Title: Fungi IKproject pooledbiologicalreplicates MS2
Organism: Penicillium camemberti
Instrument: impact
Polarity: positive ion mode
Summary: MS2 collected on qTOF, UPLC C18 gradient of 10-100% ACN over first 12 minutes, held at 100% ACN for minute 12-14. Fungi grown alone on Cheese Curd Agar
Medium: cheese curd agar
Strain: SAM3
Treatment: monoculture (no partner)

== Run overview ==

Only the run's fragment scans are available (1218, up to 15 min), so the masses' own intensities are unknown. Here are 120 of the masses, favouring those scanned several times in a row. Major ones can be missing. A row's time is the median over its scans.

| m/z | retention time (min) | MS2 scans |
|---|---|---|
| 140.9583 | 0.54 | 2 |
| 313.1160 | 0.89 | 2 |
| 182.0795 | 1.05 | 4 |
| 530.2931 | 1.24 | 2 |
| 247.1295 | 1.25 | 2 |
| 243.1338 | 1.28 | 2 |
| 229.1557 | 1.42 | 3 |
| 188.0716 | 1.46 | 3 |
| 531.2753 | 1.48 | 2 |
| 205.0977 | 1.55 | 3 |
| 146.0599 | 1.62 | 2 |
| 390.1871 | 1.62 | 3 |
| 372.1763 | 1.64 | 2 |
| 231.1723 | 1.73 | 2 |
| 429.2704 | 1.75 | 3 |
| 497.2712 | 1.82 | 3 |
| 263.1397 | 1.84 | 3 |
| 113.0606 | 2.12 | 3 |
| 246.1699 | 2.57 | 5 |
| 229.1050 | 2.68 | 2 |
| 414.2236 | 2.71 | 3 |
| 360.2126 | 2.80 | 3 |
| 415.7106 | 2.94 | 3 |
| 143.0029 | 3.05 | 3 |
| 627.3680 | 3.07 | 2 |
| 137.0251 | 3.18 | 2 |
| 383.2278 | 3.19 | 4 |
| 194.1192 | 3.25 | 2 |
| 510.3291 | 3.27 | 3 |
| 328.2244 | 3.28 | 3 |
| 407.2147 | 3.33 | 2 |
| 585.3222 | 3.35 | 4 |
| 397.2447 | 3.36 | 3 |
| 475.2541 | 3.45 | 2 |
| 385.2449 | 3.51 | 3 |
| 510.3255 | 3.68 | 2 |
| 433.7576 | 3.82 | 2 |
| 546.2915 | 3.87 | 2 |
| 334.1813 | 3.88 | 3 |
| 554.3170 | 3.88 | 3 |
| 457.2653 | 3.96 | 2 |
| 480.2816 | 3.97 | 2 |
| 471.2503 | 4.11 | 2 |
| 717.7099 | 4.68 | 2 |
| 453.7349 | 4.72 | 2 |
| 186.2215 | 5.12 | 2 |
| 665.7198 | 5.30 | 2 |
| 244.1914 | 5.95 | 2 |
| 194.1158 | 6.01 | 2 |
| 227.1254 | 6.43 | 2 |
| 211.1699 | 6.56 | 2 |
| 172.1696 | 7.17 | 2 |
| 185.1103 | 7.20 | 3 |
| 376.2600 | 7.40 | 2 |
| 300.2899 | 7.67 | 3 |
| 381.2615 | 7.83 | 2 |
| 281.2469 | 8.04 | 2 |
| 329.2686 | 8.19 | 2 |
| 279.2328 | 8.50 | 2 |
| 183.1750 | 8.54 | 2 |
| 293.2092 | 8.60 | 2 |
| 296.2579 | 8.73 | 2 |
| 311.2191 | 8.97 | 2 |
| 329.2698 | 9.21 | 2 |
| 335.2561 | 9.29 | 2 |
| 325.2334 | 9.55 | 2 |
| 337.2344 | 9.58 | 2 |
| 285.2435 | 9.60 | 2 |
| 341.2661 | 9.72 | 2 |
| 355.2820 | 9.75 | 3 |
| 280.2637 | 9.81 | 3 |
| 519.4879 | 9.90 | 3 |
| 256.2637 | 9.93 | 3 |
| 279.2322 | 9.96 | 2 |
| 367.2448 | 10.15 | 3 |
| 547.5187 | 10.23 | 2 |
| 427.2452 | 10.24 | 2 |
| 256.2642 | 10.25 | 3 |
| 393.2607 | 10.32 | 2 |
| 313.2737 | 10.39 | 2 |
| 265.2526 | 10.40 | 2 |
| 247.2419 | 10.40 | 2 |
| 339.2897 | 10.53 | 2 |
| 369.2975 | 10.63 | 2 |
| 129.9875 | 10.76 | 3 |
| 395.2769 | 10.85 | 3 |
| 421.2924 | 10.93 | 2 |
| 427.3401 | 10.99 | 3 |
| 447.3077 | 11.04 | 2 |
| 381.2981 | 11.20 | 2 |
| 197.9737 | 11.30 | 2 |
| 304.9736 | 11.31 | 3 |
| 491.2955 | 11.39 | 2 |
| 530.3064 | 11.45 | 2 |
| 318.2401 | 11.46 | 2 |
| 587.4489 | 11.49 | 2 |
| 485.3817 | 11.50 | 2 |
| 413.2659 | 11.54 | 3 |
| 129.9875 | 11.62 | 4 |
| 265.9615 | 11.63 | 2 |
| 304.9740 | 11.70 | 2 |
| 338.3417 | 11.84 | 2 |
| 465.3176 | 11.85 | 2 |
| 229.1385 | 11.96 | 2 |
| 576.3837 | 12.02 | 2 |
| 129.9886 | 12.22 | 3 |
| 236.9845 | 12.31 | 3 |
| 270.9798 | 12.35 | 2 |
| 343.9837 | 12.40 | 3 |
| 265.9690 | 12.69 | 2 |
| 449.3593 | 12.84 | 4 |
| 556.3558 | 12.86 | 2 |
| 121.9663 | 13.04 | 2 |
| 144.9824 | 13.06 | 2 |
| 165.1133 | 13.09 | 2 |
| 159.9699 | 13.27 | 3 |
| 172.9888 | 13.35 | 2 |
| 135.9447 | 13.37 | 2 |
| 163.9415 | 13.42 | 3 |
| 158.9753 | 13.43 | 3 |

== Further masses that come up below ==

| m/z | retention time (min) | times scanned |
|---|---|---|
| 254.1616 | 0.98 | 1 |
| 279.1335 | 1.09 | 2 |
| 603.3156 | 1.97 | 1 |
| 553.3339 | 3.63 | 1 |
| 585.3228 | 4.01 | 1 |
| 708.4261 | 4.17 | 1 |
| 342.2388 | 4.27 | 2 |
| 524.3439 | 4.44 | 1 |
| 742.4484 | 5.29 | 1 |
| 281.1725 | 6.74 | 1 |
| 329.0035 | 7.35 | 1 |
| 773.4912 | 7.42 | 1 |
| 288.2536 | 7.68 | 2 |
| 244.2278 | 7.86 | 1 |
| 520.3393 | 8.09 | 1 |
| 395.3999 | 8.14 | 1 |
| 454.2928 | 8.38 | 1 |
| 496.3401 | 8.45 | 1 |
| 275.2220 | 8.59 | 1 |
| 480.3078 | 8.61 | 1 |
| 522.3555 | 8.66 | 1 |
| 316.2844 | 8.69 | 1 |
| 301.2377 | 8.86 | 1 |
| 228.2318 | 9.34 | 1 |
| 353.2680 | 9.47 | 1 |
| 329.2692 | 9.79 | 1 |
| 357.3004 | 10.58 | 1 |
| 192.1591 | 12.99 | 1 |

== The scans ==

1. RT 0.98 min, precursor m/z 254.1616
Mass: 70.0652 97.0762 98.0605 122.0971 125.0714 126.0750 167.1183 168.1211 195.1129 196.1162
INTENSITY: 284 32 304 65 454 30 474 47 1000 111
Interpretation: [M+H]+ of C11H19N5O2; a weak lead is Verpacamide A, NC(N)=NCCCC1NC(=O)C2CCCN2C1=O or something close to it.
Peak formulas, by exact mass: 195.1129 C10H15N2O2+ loss of CH5N3; 167.1183 C9H15N2O+ loss of C2H5N3O; 125.0714 C6H9N2O+ loss of C5H11N3O; 122.0971 C8H12N+ loss of C3H8N4O2; 98.0605 C5H8NO+ loss of C6H12N4O; 70.0652 C4H8N+ loss of C7H12N4O2

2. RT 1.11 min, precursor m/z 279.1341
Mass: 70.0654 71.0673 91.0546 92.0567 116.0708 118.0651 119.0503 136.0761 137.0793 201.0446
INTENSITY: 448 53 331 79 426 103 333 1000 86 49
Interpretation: C14H18N2O4, [M+H]+: tyrosyl-proline or an isomer (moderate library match). c1cc(O)ccc1CC(N)C(=O)N1CCCC1C(=O)O.
Peak formulas, by exact mass: 136.0761 C8H10NO+ loss of C6H9NO3; 119.0503 C8H7O+ loss of C6H12N2O3; 118.0651 C8H8N+ loss of C6H11NO4; 116.0708 C5H10NO2+ loss of C9H9NO2; 91.0546 C7H7+ loss of C7H12N2O4; 70.0654 C4H8N+

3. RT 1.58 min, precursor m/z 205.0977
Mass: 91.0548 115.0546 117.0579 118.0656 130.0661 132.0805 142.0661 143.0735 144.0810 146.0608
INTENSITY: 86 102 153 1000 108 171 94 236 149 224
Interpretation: [M+H]+, C11H12N2O2, c1[nH]c2ccccc2c1CC(N)C(=O)O, Tryptophan [level 2].
Peak formulas, by exact mass: 146.0608 C9H8NO+ loss of C2H5NO; 144.0810 C10H10N+ loss of CH3NO2; 143.0735 C10H9N+•; 142.0661 C10H8N+ loss of CH5NO2; 132.0805 C9H10N+ loss of C2H3NO2; 130.0661 C9H8N+ indolylmethyl (quinolinium); 118.0656 C8H8N+ loss of C3H5NO2; 117.0579 C8H7N+•; 115.0546 C9H7+ loss of C2H6N2O2; 91.0548 C7H7+ loss of C4H6N2O2

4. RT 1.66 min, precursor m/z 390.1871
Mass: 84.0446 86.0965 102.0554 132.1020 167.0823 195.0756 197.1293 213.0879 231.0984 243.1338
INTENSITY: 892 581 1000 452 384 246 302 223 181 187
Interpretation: [M+H]+ of C16H27N3O8; a weak lead is Glu-Glu-Leu, CC(C)CC(NC(=O)C(CCC(=O)O)NC(=O)C(N)CCC(=O)O)C(=O)O or something close to it. Likely class: Polypeptides.
Peak formulas, by exact mass: 243.1338 C11H19N2O4+ loss of C5H9NO4; 231.0984 C9H15N2O5+ loss of C7H13NO3; 213.0879 C9H13N2O4+ loss of C7H15NO4; 197.1293 C10H17N2O2+ loss of C6H11NO6; 167.0823 C8H11N2O2+; 132.1020 C6H14NO2+; 102.0554 C4H8NO2+; 86.0965 C5H12N+; 84.0446 C4H6NO+
Candidates for C16H27N3O8 [M+H]+, with the chance of each: Glu-Glu-Leu, CC(C)CC(NC(=O)C(CCC(=O)O)NC(=O)C(N)CCC(=O)O)C(=O)O (0.34); Glu-Glu-Ile, CCC(C)C(NC(=O)C(CCC(=O)O)NC(=O)C(N)CCC(=O)O)C(=O)O (0.10); something else (0.56)

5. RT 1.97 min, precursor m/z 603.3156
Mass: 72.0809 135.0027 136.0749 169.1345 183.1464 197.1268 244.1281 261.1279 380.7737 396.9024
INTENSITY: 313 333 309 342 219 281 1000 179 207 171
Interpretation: [M+H]+ of C29H42N6O8; a weak lead is CC(C)C(N)C(=O)N1CCCC1C(=O)NC(Cc1ccc(O)cc1)C(=O)N1CCCC1C(=O)NC(CCC(N)=O)C(=O)O or something close to it. This scan alone may not settle the call.
Peak formulas, by exact mass: 261.1279 C19H17O+; 244.1281 C8H16N6O3+•; 197.1268 C8H15N5O+•; 169.1345 C9H17N2O+; 136.0749 C6H8N4+•; 72.0809 C4H10N+

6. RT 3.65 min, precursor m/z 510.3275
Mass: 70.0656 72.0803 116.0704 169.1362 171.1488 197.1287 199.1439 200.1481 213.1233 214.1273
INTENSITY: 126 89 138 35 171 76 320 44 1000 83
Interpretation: [M+H]+ of C25H43N5O6; a weak lead is CC(C)C(N)C(=O)NC(C(=O)NC(C(=O)N1CCCC1C(=O)N1CCCC1C(=O)O)C(C)C)C(C)C or something close to it.
Peak formulas, by exact mass: 213.1233 C10H17N2O3+; 199.1439 C10H19N2O2+; 197.1287 C10H17N2O2+; 116.0704 C5H10NO2+; 72.0803 C4H10N+; 70.0656 C4H8N+

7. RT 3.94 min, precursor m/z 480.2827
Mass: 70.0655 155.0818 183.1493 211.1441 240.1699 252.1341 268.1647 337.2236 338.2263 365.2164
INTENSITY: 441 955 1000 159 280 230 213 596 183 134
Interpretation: [M+H]+ of C23H37N5O6; a weak lead is CCC(C)C(NC(=O)C1CCCN1C(=O)CNC(=O)C1CCCN1)C(=O)N1CCCC1C(=O)O or something close to it.
Peak formulas, by exact mass: 337.2236 C17H29N4O3+ loss of C6H9NO3; 268.1647 C13H22N3O3+; 252.1341 C12H18N3O3+; 240.1699 C12H22N3O2+; 211.1441 C11H19N2O2+; 183.1493 C10H19N2O+; 155.0818 C7H11N2O2+; 70.0655 C4H8N+

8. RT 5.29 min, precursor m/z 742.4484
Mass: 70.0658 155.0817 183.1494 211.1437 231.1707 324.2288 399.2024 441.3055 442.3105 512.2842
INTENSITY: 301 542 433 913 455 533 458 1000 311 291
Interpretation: [M+H]+ of C38H59N7O8; a weak lead is CCC(C)C(NC(=O)C(NC(=O)C1CCCN1C(=O)C(Cc1ccccc1)NC(=O)C1CCCN1C(=O)CN)C(C)CC)C(=O)NC(C(=O)O)C(C)C or something close to it.
Peak formulas, by exact mass: 512.2842 C22H38N7O7+; 324.2288 C17H30N3O3+; 231.1707 C11H23N2O3+; 183.1494 C10H19N2O+; 155.0817 C7H11N2O2+; 70.0658 C4H8N+
Candidates for C38H59N7O8 [M+H]+, with the chance of each: CCC(C)C(NC(=O)C(NC(=O)C1CCCN1C(=O)C(Cc1ccccc1)NC(=O)C1CCCN1C(=O)CN)C(C)CC)C(=O)NC(C(=O)O)C(C)C (0.42); CCC(C)C(NC(=O)C1CCCN1C(=O)C(Cc1ccccc1)NC(=O)C1CCCN1C(=O)CN)C(=O)NC(CC(C)C)C(=O)NC(C(=O)O)C(C)C (0.12); something else (0.46)

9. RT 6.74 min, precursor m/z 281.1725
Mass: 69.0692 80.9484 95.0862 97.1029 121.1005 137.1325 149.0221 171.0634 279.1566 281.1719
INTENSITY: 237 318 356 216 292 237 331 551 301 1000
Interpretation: [M+Na]+ of C14H26O4; a weak lead is Tetradecanedioic acid, O=C(O)CCCCCCCCCCCCC(=O)O or something close to it. Much of the strong signal is not assigned to this ion.

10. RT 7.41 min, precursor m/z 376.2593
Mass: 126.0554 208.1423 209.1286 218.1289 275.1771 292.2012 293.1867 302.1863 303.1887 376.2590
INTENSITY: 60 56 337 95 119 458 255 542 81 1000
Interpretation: [M+H]+ of C21H33N3O3, probably CC(C)(C)C(=O)Nc1cc(NC(=O)C(C)(C)C)cc(NC(=O)C(C)(C)C)c1. Likely class: Benzene and substituted derivatives.
Peak formulas, by exact mass: 376.2590 precursor; 302.1863 C17H24N3O2+ loss of C4H10O; 293.1867 C16H25N2O3+ loss of C5H9N; 292.2012 C16H26N3O2+ loss of C5H8O; 275.1771 C16H23N2O2+ loss of C5H11NO; 218.1289 C12H16N3O+ loss of C9H18O2; 209.1286 C11H17N2O2+ loss of C10H17NO; 126.0554 C6H8NO2+
Candidates for C21H33N3O3 [M+H]+, with the chance of each: CC(C)(C)C(=O)Nc1cc(NC(=O)C(C)(C)C)cc(NC(=O)C(C)(C)C)c1 (0.70); something else (0.30)

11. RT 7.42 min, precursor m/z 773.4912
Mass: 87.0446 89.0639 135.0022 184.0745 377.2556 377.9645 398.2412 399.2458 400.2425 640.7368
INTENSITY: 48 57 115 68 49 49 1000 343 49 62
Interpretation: Comes out with scan 10, and together they fit one molecule, C21H33N3O3, as [M+H]+ there and [2M+Na]+ here. [2M+Na]+ of C21H33N3O3; best candidate, uncertain: CC(C)(C)C(=O)Nc1cc(NC(=O)C(C)(C)C)cc(NC(=O)C(C)(C)C)c1. Another ion of the same compound would help confirm this.
Peak formulas, by exact mass: 87.0446 C4H7O2+

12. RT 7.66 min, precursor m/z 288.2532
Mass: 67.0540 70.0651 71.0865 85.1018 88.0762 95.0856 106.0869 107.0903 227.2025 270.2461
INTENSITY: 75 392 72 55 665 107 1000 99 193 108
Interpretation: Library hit: Lauryl diethanolamide; C16H33NO3; [M+H]+; CCCCCCCCCCCC(=O)N(CCO)CCO. Chain isomers are possible.
Peak formulas, by exact mass: 227.2025 C14H27O2+ loss of C2H7NO; 106.0869 C4H12NO2+ loss of C12H22O; 95.0856 C7H11+; 88.0762 C4H10NO+; 85.1018 C6H13+; 71.0865 C5H11+; 70.0651 C4H8N+; 67.0540 C5H7+

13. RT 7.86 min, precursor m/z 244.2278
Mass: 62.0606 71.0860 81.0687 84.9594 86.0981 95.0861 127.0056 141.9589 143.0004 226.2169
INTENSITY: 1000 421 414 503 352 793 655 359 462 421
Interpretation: Fragments are those of a N-acylethanolamine. Mass fits NAE 12:0, C14H29NO2, as [M+H]+.
Peak formulas, by exact mass: 226.2169 C14H28NO+ loss of H2O; 95.0861 C7H11+; 71.0860 C5H11+ loss of C9H19NO2; 62.0606 C2H8NO+ loss of C12H22O

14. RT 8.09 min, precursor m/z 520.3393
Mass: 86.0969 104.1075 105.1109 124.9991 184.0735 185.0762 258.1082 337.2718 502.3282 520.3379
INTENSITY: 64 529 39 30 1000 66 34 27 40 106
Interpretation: Fragments are those of a lysophosphatidylcholine. Mass fits LPC 18:2, C26H50NO7P, as [M+H]+. Double-bond position and branching are not determined.
Peak formulas, by exact mass: 520.3379 precursor; 502.3282 C26H49NO6P+ loss of H2O; 184.0735 C5H15NO4P+; 104.1075 C5H14NO+; 86.0969 C5H12N+

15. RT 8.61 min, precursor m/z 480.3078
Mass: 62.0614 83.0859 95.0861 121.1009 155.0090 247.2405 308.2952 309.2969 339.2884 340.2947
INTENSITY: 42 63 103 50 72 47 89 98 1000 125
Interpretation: Lipid: LPE 18:1 (C23H46NO7P, [M+H]+). The chain is known only by its carbons and double bonds.
Peak formulas, by exact mass: 339.2884 C21H39O3+ loss of C2H8NO4P; 308.2952 C20H38NO+ loss of C3H9O6P; 121.1009 C9H13+; 95.0861 C7H11+; 83.0859 C6H11+; 62.0614 C2H8NO+

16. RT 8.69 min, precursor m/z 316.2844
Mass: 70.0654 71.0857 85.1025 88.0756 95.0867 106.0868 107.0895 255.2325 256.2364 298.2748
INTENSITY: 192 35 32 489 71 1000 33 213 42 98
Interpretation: [M+H]+ of C18H37NO3; probably N,N-bis(2-hydroxyethyl)tetradecanamide, CCCCCCCCCCCCCC(=O)N(CCO)CCO or a near isomer.
Peak formulas, by exact mass: 298.2748 C18H36NO2+ loss of H2O; 255.2325 C16H31O2+ loss of C2H7NO; 106.0868 C4H12NO2+; 95.0867 C7H11+; 88.0756 C4H10NO+; 70.0654 C4H8N+

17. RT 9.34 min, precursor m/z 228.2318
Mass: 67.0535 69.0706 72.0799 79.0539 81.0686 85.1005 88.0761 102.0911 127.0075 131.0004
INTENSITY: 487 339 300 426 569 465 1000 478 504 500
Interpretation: [M+H]+ of C14H29NO; a weak lead is Tetradecanamide, CCCCCCCCCCCCCC(N)=O or something close to it. Much of the strong signal is not assigned to this ion.

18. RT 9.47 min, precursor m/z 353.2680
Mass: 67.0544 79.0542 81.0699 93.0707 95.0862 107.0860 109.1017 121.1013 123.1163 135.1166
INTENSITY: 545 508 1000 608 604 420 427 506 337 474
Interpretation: A weak lead: MG 18:3, C21H36O4, [M+H]+.
Peak formulas, by exact mass: 135.1166 C10H15+; 123.1163 C9H15+; 121.1013 C9H13+; 109.1017 C8H13+; 107.0860 C8H11+; 95.0862 C7H11+; 93.0707 C7H9+; 81.0699 C6H9+; 79.0542 C6H7+; 67.0544 C5H7+

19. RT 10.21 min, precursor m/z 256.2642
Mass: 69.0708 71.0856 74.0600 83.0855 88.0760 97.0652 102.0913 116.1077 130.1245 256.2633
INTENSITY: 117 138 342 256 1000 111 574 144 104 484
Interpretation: C16H33NO, [M+H]+: Palmitamide or an isomer (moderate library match). C(CCCCCCCCCC)CCCCC(N)=O Chain, branch and double-bond positions are not determined.
Peak formulas, by exact mass: 256.2633 precursor; 116.1077 C6H14NO+ loss of C10H20; 102.0913 C5H12NO+ loss of C11H22; 88.0760 C4H10NO+ loss of C12H24; 83.0855 C6H11+ loss of C10H23NO; 74.0600 C3H8NO+ loss of C13H26; 71.0856 C5H11+ loss of C11H23NO; 69.0708 C5H9+ loss of C11H25NO

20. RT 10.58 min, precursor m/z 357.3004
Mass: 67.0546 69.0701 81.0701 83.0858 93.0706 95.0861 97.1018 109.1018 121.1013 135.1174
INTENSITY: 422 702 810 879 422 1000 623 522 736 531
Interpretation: A weak lead: MG 18:1, C21H40O4, [M+H]+.
Peak formulas, by exact mass: 135.1174 C10H15+; 121.1013 C9H13+; 109.1018 C8H13+; 97.1018 C7H13+; 95.0861 C7H11+; 93.0706 C7H9+; 83.0858 C6H11+; 81.0701 C6H9+; 69.0701 C5H9+; 67.0546 C5H7+

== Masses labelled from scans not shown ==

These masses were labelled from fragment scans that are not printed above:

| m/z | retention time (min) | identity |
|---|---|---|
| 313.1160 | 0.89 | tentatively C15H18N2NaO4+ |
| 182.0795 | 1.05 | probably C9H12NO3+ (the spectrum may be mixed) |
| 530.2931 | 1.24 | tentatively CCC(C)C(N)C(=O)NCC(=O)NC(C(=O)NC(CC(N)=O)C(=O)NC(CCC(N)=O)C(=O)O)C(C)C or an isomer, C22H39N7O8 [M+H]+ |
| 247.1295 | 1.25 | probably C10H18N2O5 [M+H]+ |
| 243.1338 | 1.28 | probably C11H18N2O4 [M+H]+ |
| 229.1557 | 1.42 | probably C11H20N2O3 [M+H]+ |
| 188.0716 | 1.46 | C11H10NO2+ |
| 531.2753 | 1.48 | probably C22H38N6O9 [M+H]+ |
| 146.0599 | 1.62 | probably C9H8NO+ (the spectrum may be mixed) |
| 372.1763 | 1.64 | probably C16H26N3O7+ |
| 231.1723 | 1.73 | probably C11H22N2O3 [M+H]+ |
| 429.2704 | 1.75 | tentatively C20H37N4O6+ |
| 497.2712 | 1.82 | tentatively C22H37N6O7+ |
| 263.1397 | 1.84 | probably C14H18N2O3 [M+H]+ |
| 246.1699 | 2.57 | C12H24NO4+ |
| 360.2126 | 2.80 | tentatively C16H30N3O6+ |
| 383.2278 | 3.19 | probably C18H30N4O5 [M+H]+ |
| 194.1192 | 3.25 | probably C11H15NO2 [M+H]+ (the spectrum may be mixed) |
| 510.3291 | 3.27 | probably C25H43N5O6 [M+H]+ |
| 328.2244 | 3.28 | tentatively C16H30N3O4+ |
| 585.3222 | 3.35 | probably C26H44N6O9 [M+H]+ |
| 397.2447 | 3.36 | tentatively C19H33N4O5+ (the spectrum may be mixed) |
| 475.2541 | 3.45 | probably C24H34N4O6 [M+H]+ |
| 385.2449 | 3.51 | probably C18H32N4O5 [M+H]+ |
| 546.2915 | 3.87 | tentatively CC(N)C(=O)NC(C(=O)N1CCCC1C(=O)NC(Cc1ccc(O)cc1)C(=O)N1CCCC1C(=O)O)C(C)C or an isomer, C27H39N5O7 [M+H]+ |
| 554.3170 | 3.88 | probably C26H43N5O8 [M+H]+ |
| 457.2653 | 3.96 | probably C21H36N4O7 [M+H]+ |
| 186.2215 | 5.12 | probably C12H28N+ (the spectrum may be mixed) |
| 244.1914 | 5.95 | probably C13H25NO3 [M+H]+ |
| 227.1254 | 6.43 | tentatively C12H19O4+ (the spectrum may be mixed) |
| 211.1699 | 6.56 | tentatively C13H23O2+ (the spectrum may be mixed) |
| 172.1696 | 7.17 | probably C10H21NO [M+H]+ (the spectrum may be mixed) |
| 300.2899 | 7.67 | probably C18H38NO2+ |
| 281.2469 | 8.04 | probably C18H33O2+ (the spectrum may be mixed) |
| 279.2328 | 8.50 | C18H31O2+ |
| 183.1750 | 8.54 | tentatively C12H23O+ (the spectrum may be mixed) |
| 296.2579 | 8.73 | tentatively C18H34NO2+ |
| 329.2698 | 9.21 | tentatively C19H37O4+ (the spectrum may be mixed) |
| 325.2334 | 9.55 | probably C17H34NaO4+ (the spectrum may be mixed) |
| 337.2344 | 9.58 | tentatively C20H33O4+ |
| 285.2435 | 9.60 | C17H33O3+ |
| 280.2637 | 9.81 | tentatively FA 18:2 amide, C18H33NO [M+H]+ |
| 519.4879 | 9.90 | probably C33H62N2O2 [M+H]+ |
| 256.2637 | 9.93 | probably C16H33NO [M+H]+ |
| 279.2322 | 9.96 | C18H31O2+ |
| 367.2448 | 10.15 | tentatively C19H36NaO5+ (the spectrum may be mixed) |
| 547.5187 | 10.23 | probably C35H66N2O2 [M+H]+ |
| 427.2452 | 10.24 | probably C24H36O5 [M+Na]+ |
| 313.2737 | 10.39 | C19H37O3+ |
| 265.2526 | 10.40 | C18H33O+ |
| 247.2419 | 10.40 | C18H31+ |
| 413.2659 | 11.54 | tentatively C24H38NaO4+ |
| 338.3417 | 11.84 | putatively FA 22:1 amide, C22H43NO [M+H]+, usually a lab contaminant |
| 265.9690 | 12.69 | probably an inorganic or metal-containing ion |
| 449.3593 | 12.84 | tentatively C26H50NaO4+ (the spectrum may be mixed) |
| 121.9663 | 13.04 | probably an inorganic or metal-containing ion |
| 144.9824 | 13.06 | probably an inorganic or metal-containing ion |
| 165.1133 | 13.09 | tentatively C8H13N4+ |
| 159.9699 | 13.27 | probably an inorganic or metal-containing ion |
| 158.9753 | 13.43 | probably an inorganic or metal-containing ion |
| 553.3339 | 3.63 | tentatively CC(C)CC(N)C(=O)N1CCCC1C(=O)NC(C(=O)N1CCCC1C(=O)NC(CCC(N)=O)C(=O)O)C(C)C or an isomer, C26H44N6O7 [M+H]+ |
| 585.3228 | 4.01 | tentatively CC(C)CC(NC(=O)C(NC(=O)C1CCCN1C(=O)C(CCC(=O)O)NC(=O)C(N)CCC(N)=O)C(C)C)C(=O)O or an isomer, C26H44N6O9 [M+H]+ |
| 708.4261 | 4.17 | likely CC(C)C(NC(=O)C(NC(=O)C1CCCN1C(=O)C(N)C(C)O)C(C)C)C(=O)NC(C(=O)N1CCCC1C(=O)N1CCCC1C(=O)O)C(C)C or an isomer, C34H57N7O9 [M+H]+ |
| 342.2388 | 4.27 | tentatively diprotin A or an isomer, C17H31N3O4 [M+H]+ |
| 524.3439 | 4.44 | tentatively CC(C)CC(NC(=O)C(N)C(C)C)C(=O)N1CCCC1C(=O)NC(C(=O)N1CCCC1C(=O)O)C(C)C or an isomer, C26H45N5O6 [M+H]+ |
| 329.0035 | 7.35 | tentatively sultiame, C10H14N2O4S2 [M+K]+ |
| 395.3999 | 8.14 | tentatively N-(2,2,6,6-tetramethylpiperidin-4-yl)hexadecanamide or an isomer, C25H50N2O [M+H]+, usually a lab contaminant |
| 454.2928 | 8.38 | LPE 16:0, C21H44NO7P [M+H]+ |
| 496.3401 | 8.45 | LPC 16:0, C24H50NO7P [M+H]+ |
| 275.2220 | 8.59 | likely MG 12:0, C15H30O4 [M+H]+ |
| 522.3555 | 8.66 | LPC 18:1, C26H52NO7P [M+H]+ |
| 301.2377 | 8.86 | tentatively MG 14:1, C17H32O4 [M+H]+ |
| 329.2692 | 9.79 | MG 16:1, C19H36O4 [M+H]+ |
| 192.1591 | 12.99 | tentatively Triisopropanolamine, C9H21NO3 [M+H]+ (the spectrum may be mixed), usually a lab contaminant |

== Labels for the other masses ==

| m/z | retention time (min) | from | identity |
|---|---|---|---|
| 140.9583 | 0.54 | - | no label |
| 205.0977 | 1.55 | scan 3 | putatively Tryptophan, C11H12N2O2 [M+H]+ |
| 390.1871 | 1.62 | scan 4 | tentatively Glu-Glu-Leu or an isomer, C16H27N3O8 [M+H]+ |
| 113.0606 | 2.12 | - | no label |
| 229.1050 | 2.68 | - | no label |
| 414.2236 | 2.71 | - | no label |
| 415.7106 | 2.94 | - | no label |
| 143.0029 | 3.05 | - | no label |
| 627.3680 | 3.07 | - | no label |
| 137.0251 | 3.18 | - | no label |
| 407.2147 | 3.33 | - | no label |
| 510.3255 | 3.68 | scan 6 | tentatively CC(C)C(N)C(=O)NC(C(=O)NC(C(=O)N1CCCC1C(=O)N1CCCC1C(=O)O)C(C)C)C(C)C or an isomer, C25H43N5O6 [M+H]+ |
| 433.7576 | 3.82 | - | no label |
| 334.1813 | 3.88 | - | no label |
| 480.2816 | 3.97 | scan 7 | tentatively CCC(C)C(NC(=O)C1CCCN1C(=O)CNC(=O)C1CCCN1)C(=O)N1CCCC1C(=O)O or an isomer, C23H37N5O6 [M+H]+ |
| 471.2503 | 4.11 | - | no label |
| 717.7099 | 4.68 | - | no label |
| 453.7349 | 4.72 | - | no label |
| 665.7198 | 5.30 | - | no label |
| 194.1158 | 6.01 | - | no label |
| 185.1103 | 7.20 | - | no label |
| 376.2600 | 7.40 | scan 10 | likely CC(C)(C)C(=O)Nc1cc(NC(=O)C(C)(C)C)cc(NC(=O)C(C)(C)C)c1, C21H33N3O3 [M+H]+, usually a lab contaminant |
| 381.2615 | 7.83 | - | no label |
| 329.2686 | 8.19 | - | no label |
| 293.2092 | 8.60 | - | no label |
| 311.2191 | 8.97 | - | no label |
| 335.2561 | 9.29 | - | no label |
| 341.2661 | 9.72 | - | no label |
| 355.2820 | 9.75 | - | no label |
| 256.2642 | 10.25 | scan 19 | tentatively Palmitamide or an isomer, C16H33NO [M+H]+, usually a lab contaminant |
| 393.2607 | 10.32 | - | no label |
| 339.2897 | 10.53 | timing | probably [M+H-H2O]+ of the molecule that gives 357.3004 (tentatively MG 18:1) |
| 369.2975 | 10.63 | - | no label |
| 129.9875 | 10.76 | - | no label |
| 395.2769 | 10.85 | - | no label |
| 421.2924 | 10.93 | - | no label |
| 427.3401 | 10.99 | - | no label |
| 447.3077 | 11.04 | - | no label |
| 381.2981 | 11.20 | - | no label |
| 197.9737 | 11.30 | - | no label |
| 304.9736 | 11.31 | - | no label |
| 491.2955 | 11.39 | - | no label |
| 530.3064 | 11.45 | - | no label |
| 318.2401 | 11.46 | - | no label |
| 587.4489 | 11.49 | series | likely a PEG-type polymer or detergent, in a series with steps of C2H4O |
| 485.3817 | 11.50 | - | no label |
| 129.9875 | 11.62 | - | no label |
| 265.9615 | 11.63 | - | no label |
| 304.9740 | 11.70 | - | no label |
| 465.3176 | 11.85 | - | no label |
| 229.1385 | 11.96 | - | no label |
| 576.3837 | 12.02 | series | likely a PEG-type polymer or detergent, in a series with steps of C2H4O |
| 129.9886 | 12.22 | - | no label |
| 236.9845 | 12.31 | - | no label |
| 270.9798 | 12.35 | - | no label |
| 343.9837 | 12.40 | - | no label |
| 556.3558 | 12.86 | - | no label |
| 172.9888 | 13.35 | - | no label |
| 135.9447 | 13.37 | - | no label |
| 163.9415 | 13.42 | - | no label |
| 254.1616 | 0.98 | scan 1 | tentatively Verpacamide A or an isomer, C11H19N5O2 [M+H]+ |
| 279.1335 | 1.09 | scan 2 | tentatively tyrosyl-proline or an isomer, C14H18N2O4 [M+H]+ |
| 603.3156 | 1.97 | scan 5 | tentatively CC(C)C(N)C(=O)N1CCCC1C(=O)NC(Cc1ccc(O)cc1)C(=O)N1CCCC1C(=O)NC(CCC(N)=O)C(=O)O or an isomer, C29H42N6O8 [M+H]+ |
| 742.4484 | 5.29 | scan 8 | tentatively CCC(C)C(NC(=O)C(NC(=O)C1CCCN1C(=O)C(Cc1ccccc1)NC(=O)C1CCCN1C(=O)CN)C(C)CC)C(=O)NC(C(=O)O)C(C)C or an isomer, C38H59N7O8 [M+H]+ |
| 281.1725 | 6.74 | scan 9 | tentatively Tetradecanedioic acid or an isomer, C14H26O4 [M+Na]+ (the spectrum may be mixed) |
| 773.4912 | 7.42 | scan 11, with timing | probably [2M+Na]+ of the molecule that gives 376.2600 (C21H33N3O3), usually a lab contaminant |
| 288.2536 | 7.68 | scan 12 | putatively Lauryl diethanolamide or an isomer, C16H33NO3 [M+H]+, usually a lab contaminant |
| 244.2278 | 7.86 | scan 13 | NAE 12:0, C14H29NO2 [M+H]+ |
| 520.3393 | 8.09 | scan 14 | LPC 18:2, C26H50NO7P [M+H]+ |
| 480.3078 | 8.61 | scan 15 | LPE 18:1, C23H46NO7P [M+H]+ |
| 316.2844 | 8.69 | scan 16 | likely N,N-bis(2-hydroxyethyl)tetradecanamide or an isomer, C18H37NO3 [M+H]+, usually a lab contaminant |
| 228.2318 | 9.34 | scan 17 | tentatively Tetradecanamide or an isomer, C14H29NO [M+H]+ (the spectrum may be mixed), usually a lab contaminant |
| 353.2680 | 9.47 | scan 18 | tentatively MG 18:3, C21H36O4 [M+H]+ |
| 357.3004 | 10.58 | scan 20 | tentatively MG 18:1, C21H40O4 [M+H]+ |

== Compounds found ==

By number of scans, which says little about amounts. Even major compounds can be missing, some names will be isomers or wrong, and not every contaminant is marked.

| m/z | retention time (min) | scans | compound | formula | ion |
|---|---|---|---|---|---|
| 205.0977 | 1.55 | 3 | putatively Tryptophan | C11H12N2O2 | [M+H]+ |
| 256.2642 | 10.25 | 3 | tentatively Palmitamide or an isomer, usually a lab contaminant | C16H33NO | [M+H]+ |
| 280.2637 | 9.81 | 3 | tentatively FA 18:2 amide | C18H33NO | [M+H]+ |
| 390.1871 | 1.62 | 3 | tentatively Glu-Glu-Leu or an isomer | C16H27N3O8 | [M+H]+ |
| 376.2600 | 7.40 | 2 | likely CC(C)(C)C(=O)Nc1cc(NC(=O)C(C)(C)C)cc(NC(=O)C(C)(C)C)c1, usually a lab contaminant | C21H33N3O3 | [M+H]+ |
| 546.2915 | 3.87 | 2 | tentatively CC(N)C(=O)NC(C(=O)N1CCCC1C(=O)NC(Cc1ccc(O)cc1)C(=O)N1CCCC1C(=O)O)C(C)C or an isomer | C27H39N5O7 | [M+H]+ |
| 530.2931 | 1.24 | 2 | tentatively CCC(C)C(N)C(=O)NCC(=O)NC(C(=O)NC(CC(N)=O)C(=O)NC(CCC(N)=O)C(=O)O)C(C)C or an isomer | C22H39N7O8 | [M+H]+ |
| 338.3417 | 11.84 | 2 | putatively FA 22:1 amide, usually a lab contaminant | C22H43NO | [M+H]+ |
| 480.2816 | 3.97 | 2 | tentatively CCC(C)C(NC(=O)C1CCCN1C(=O)CNC(=O)C1CCCN1)C(=O)N1CCCC1C(=O)O or an isomer | C23H37N5O6 | [M+H]+ |
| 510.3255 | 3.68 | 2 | tentatively CC(C)C(N)C(=O)NC(C(=O)NC(C(=O)N1CCCC1C(=O)N1CCCC1C(=O)O)C(C)C)C(C)C or an isomer | C25H43N5O6 | [M+H]+ |
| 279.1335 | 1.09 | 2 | tentatively tyrosyl-proline or an isomer | C14H18N2O4 | [M+H]+ |
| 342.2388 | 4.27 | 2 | tentatively diprotin A or an isomer | C17H31N3O4 | [M+H]+ |
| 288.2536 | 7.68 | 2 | putatively Lauryl diethanolamide or an isomer, usually a lab contaminant | C16H33NO3 | [M+H]+ |
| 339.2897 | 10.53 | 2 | tentatively MG 18:1 | C21H40O4 | probably [M+H-H2O]+ |
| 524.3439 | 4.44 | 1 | tentatively CC(C)CC(NC(=O)C(N)C(C)C)C(=O)N1CCCC1C(=O)NC(C(=O)N1CCCC1C(=O)O)C(C)C or an isomer | C26H45N5O6 | [M+H]+ |
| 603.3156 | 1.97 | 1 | tentatively CC(C)C(N)C(=O)N1CCCC1C(=O)NC(Cc1ccc(O)cc1)C(=O)N1CCCC1C(=O)NC(CCC(N)=O)C(=O)O or an isomer | C29H42N6O8 | [M+H]+ |
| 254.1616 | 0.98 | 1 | tentatively Verpacamide A or an isomer | C11H19N5O2 | [M+H]+ |
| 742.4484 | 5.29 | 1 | tentatively CCC(C)C(NC(=O)C(NC(=O)C1CCCN1C(=O)C(Cc1ccccc1)NC(=O)C1CCCN1C(=O)CN)C(C)CC)C(=O)NC(C(=O)O)C(C)C or an isomer | C38H59N7O8 | [M+H]+ |
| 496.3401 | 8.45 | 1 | LPC 16:0 | C24H50NO7P | [M+H]+ |
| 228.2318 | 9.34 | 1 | tentatively Tetradecanamide or an isomer (the spectrum may be mixed), usually a lab contaminant | C14H29NO | [M+H]+ |
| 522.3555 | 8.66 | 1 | LPC 18:1 | C26H52NO7P | [M+H]+ |
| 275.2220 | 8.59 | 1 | likely MG 12:0 | C15H30O4 | [M+H]+ |
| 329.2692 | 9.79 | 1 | MG 16:1 | C19H36O4 | [M+H]+ |
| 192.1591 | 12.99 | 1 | tentatively Triisopropanolamine (the spectrum may be mixed), usually a lab contaminant | C9H21NO3 | [M+H]+ |
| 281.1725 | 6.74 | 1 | tentatively Tetradecanedioic acid or an isomer (the spectrum may be mixed) | C14H26O4 | [M+Na]+ |
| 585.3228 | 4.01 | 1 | tentatively CC(C)CC(NC(=O)C(NC(=O)C1CCCN1C(=O)C(CCC(=O)O)NC(=O)C(N)CCC(N)=O)C(C)C)C(=O)O or an isomer | C26H44N6O9 | [M+H]+ |
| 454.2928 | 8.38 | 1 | LPE 16:0 | C21H44NO7P | [M+H]+ |
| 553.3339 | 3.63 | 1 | tentatively CC(C)CC(N)C(=O)N1CCCC1C(=O)NC(C(=O)N1CCCC1C(=O)NC(CCC(N)=O)C(=O)O)C(C)C or an isomer | C26H44N6O7 | [M+H]+ |
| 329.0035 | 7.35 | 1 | tentatively sultiame | C10H14N2O4S2 | [M+K]+ |
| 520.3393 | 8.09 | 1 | LPC 18:2 | C26H50NO7P | [M+H]+ |
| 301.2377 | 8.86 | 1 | tentatively MG 14:1 | C17H32O4 | [M+H]+ |
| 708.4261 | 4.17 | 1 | likely CC(C)C(NC(=O)C(NC(=O)C1CCCN1C(=O)C(N)C(C)O)C(C)C)C(=O)NC(C(=O)N1CCCC1C(=O)N1CCCC1C(=O)O)C(C)C or an isomer | C34H57N7O9 | [M+H]+ |
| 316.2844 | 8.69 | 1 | likely N,N-bis(2-hydroxyethyl)tetradecanamide or an isomer, usually a lab contaminant | C18H37NO3 | [M+H]+ |
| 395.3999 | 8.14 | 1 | tentatively N-(2,2,6,6-tetramethylpiperidin-4-yl)hexadecanamide or an isomer, usually a lab contaminant | C25H50N2O | [M+H]+ |
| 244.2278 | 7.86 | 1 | NAE 12:0 | C14H29NO2 | [M+H]+ |
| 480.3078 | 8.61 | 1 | LPE 18:1 | C23H46NO7P | [M+H]+ |
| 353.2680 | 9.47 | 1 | tentatively MG 18:3 | C21H36O4 | [M+H]+ |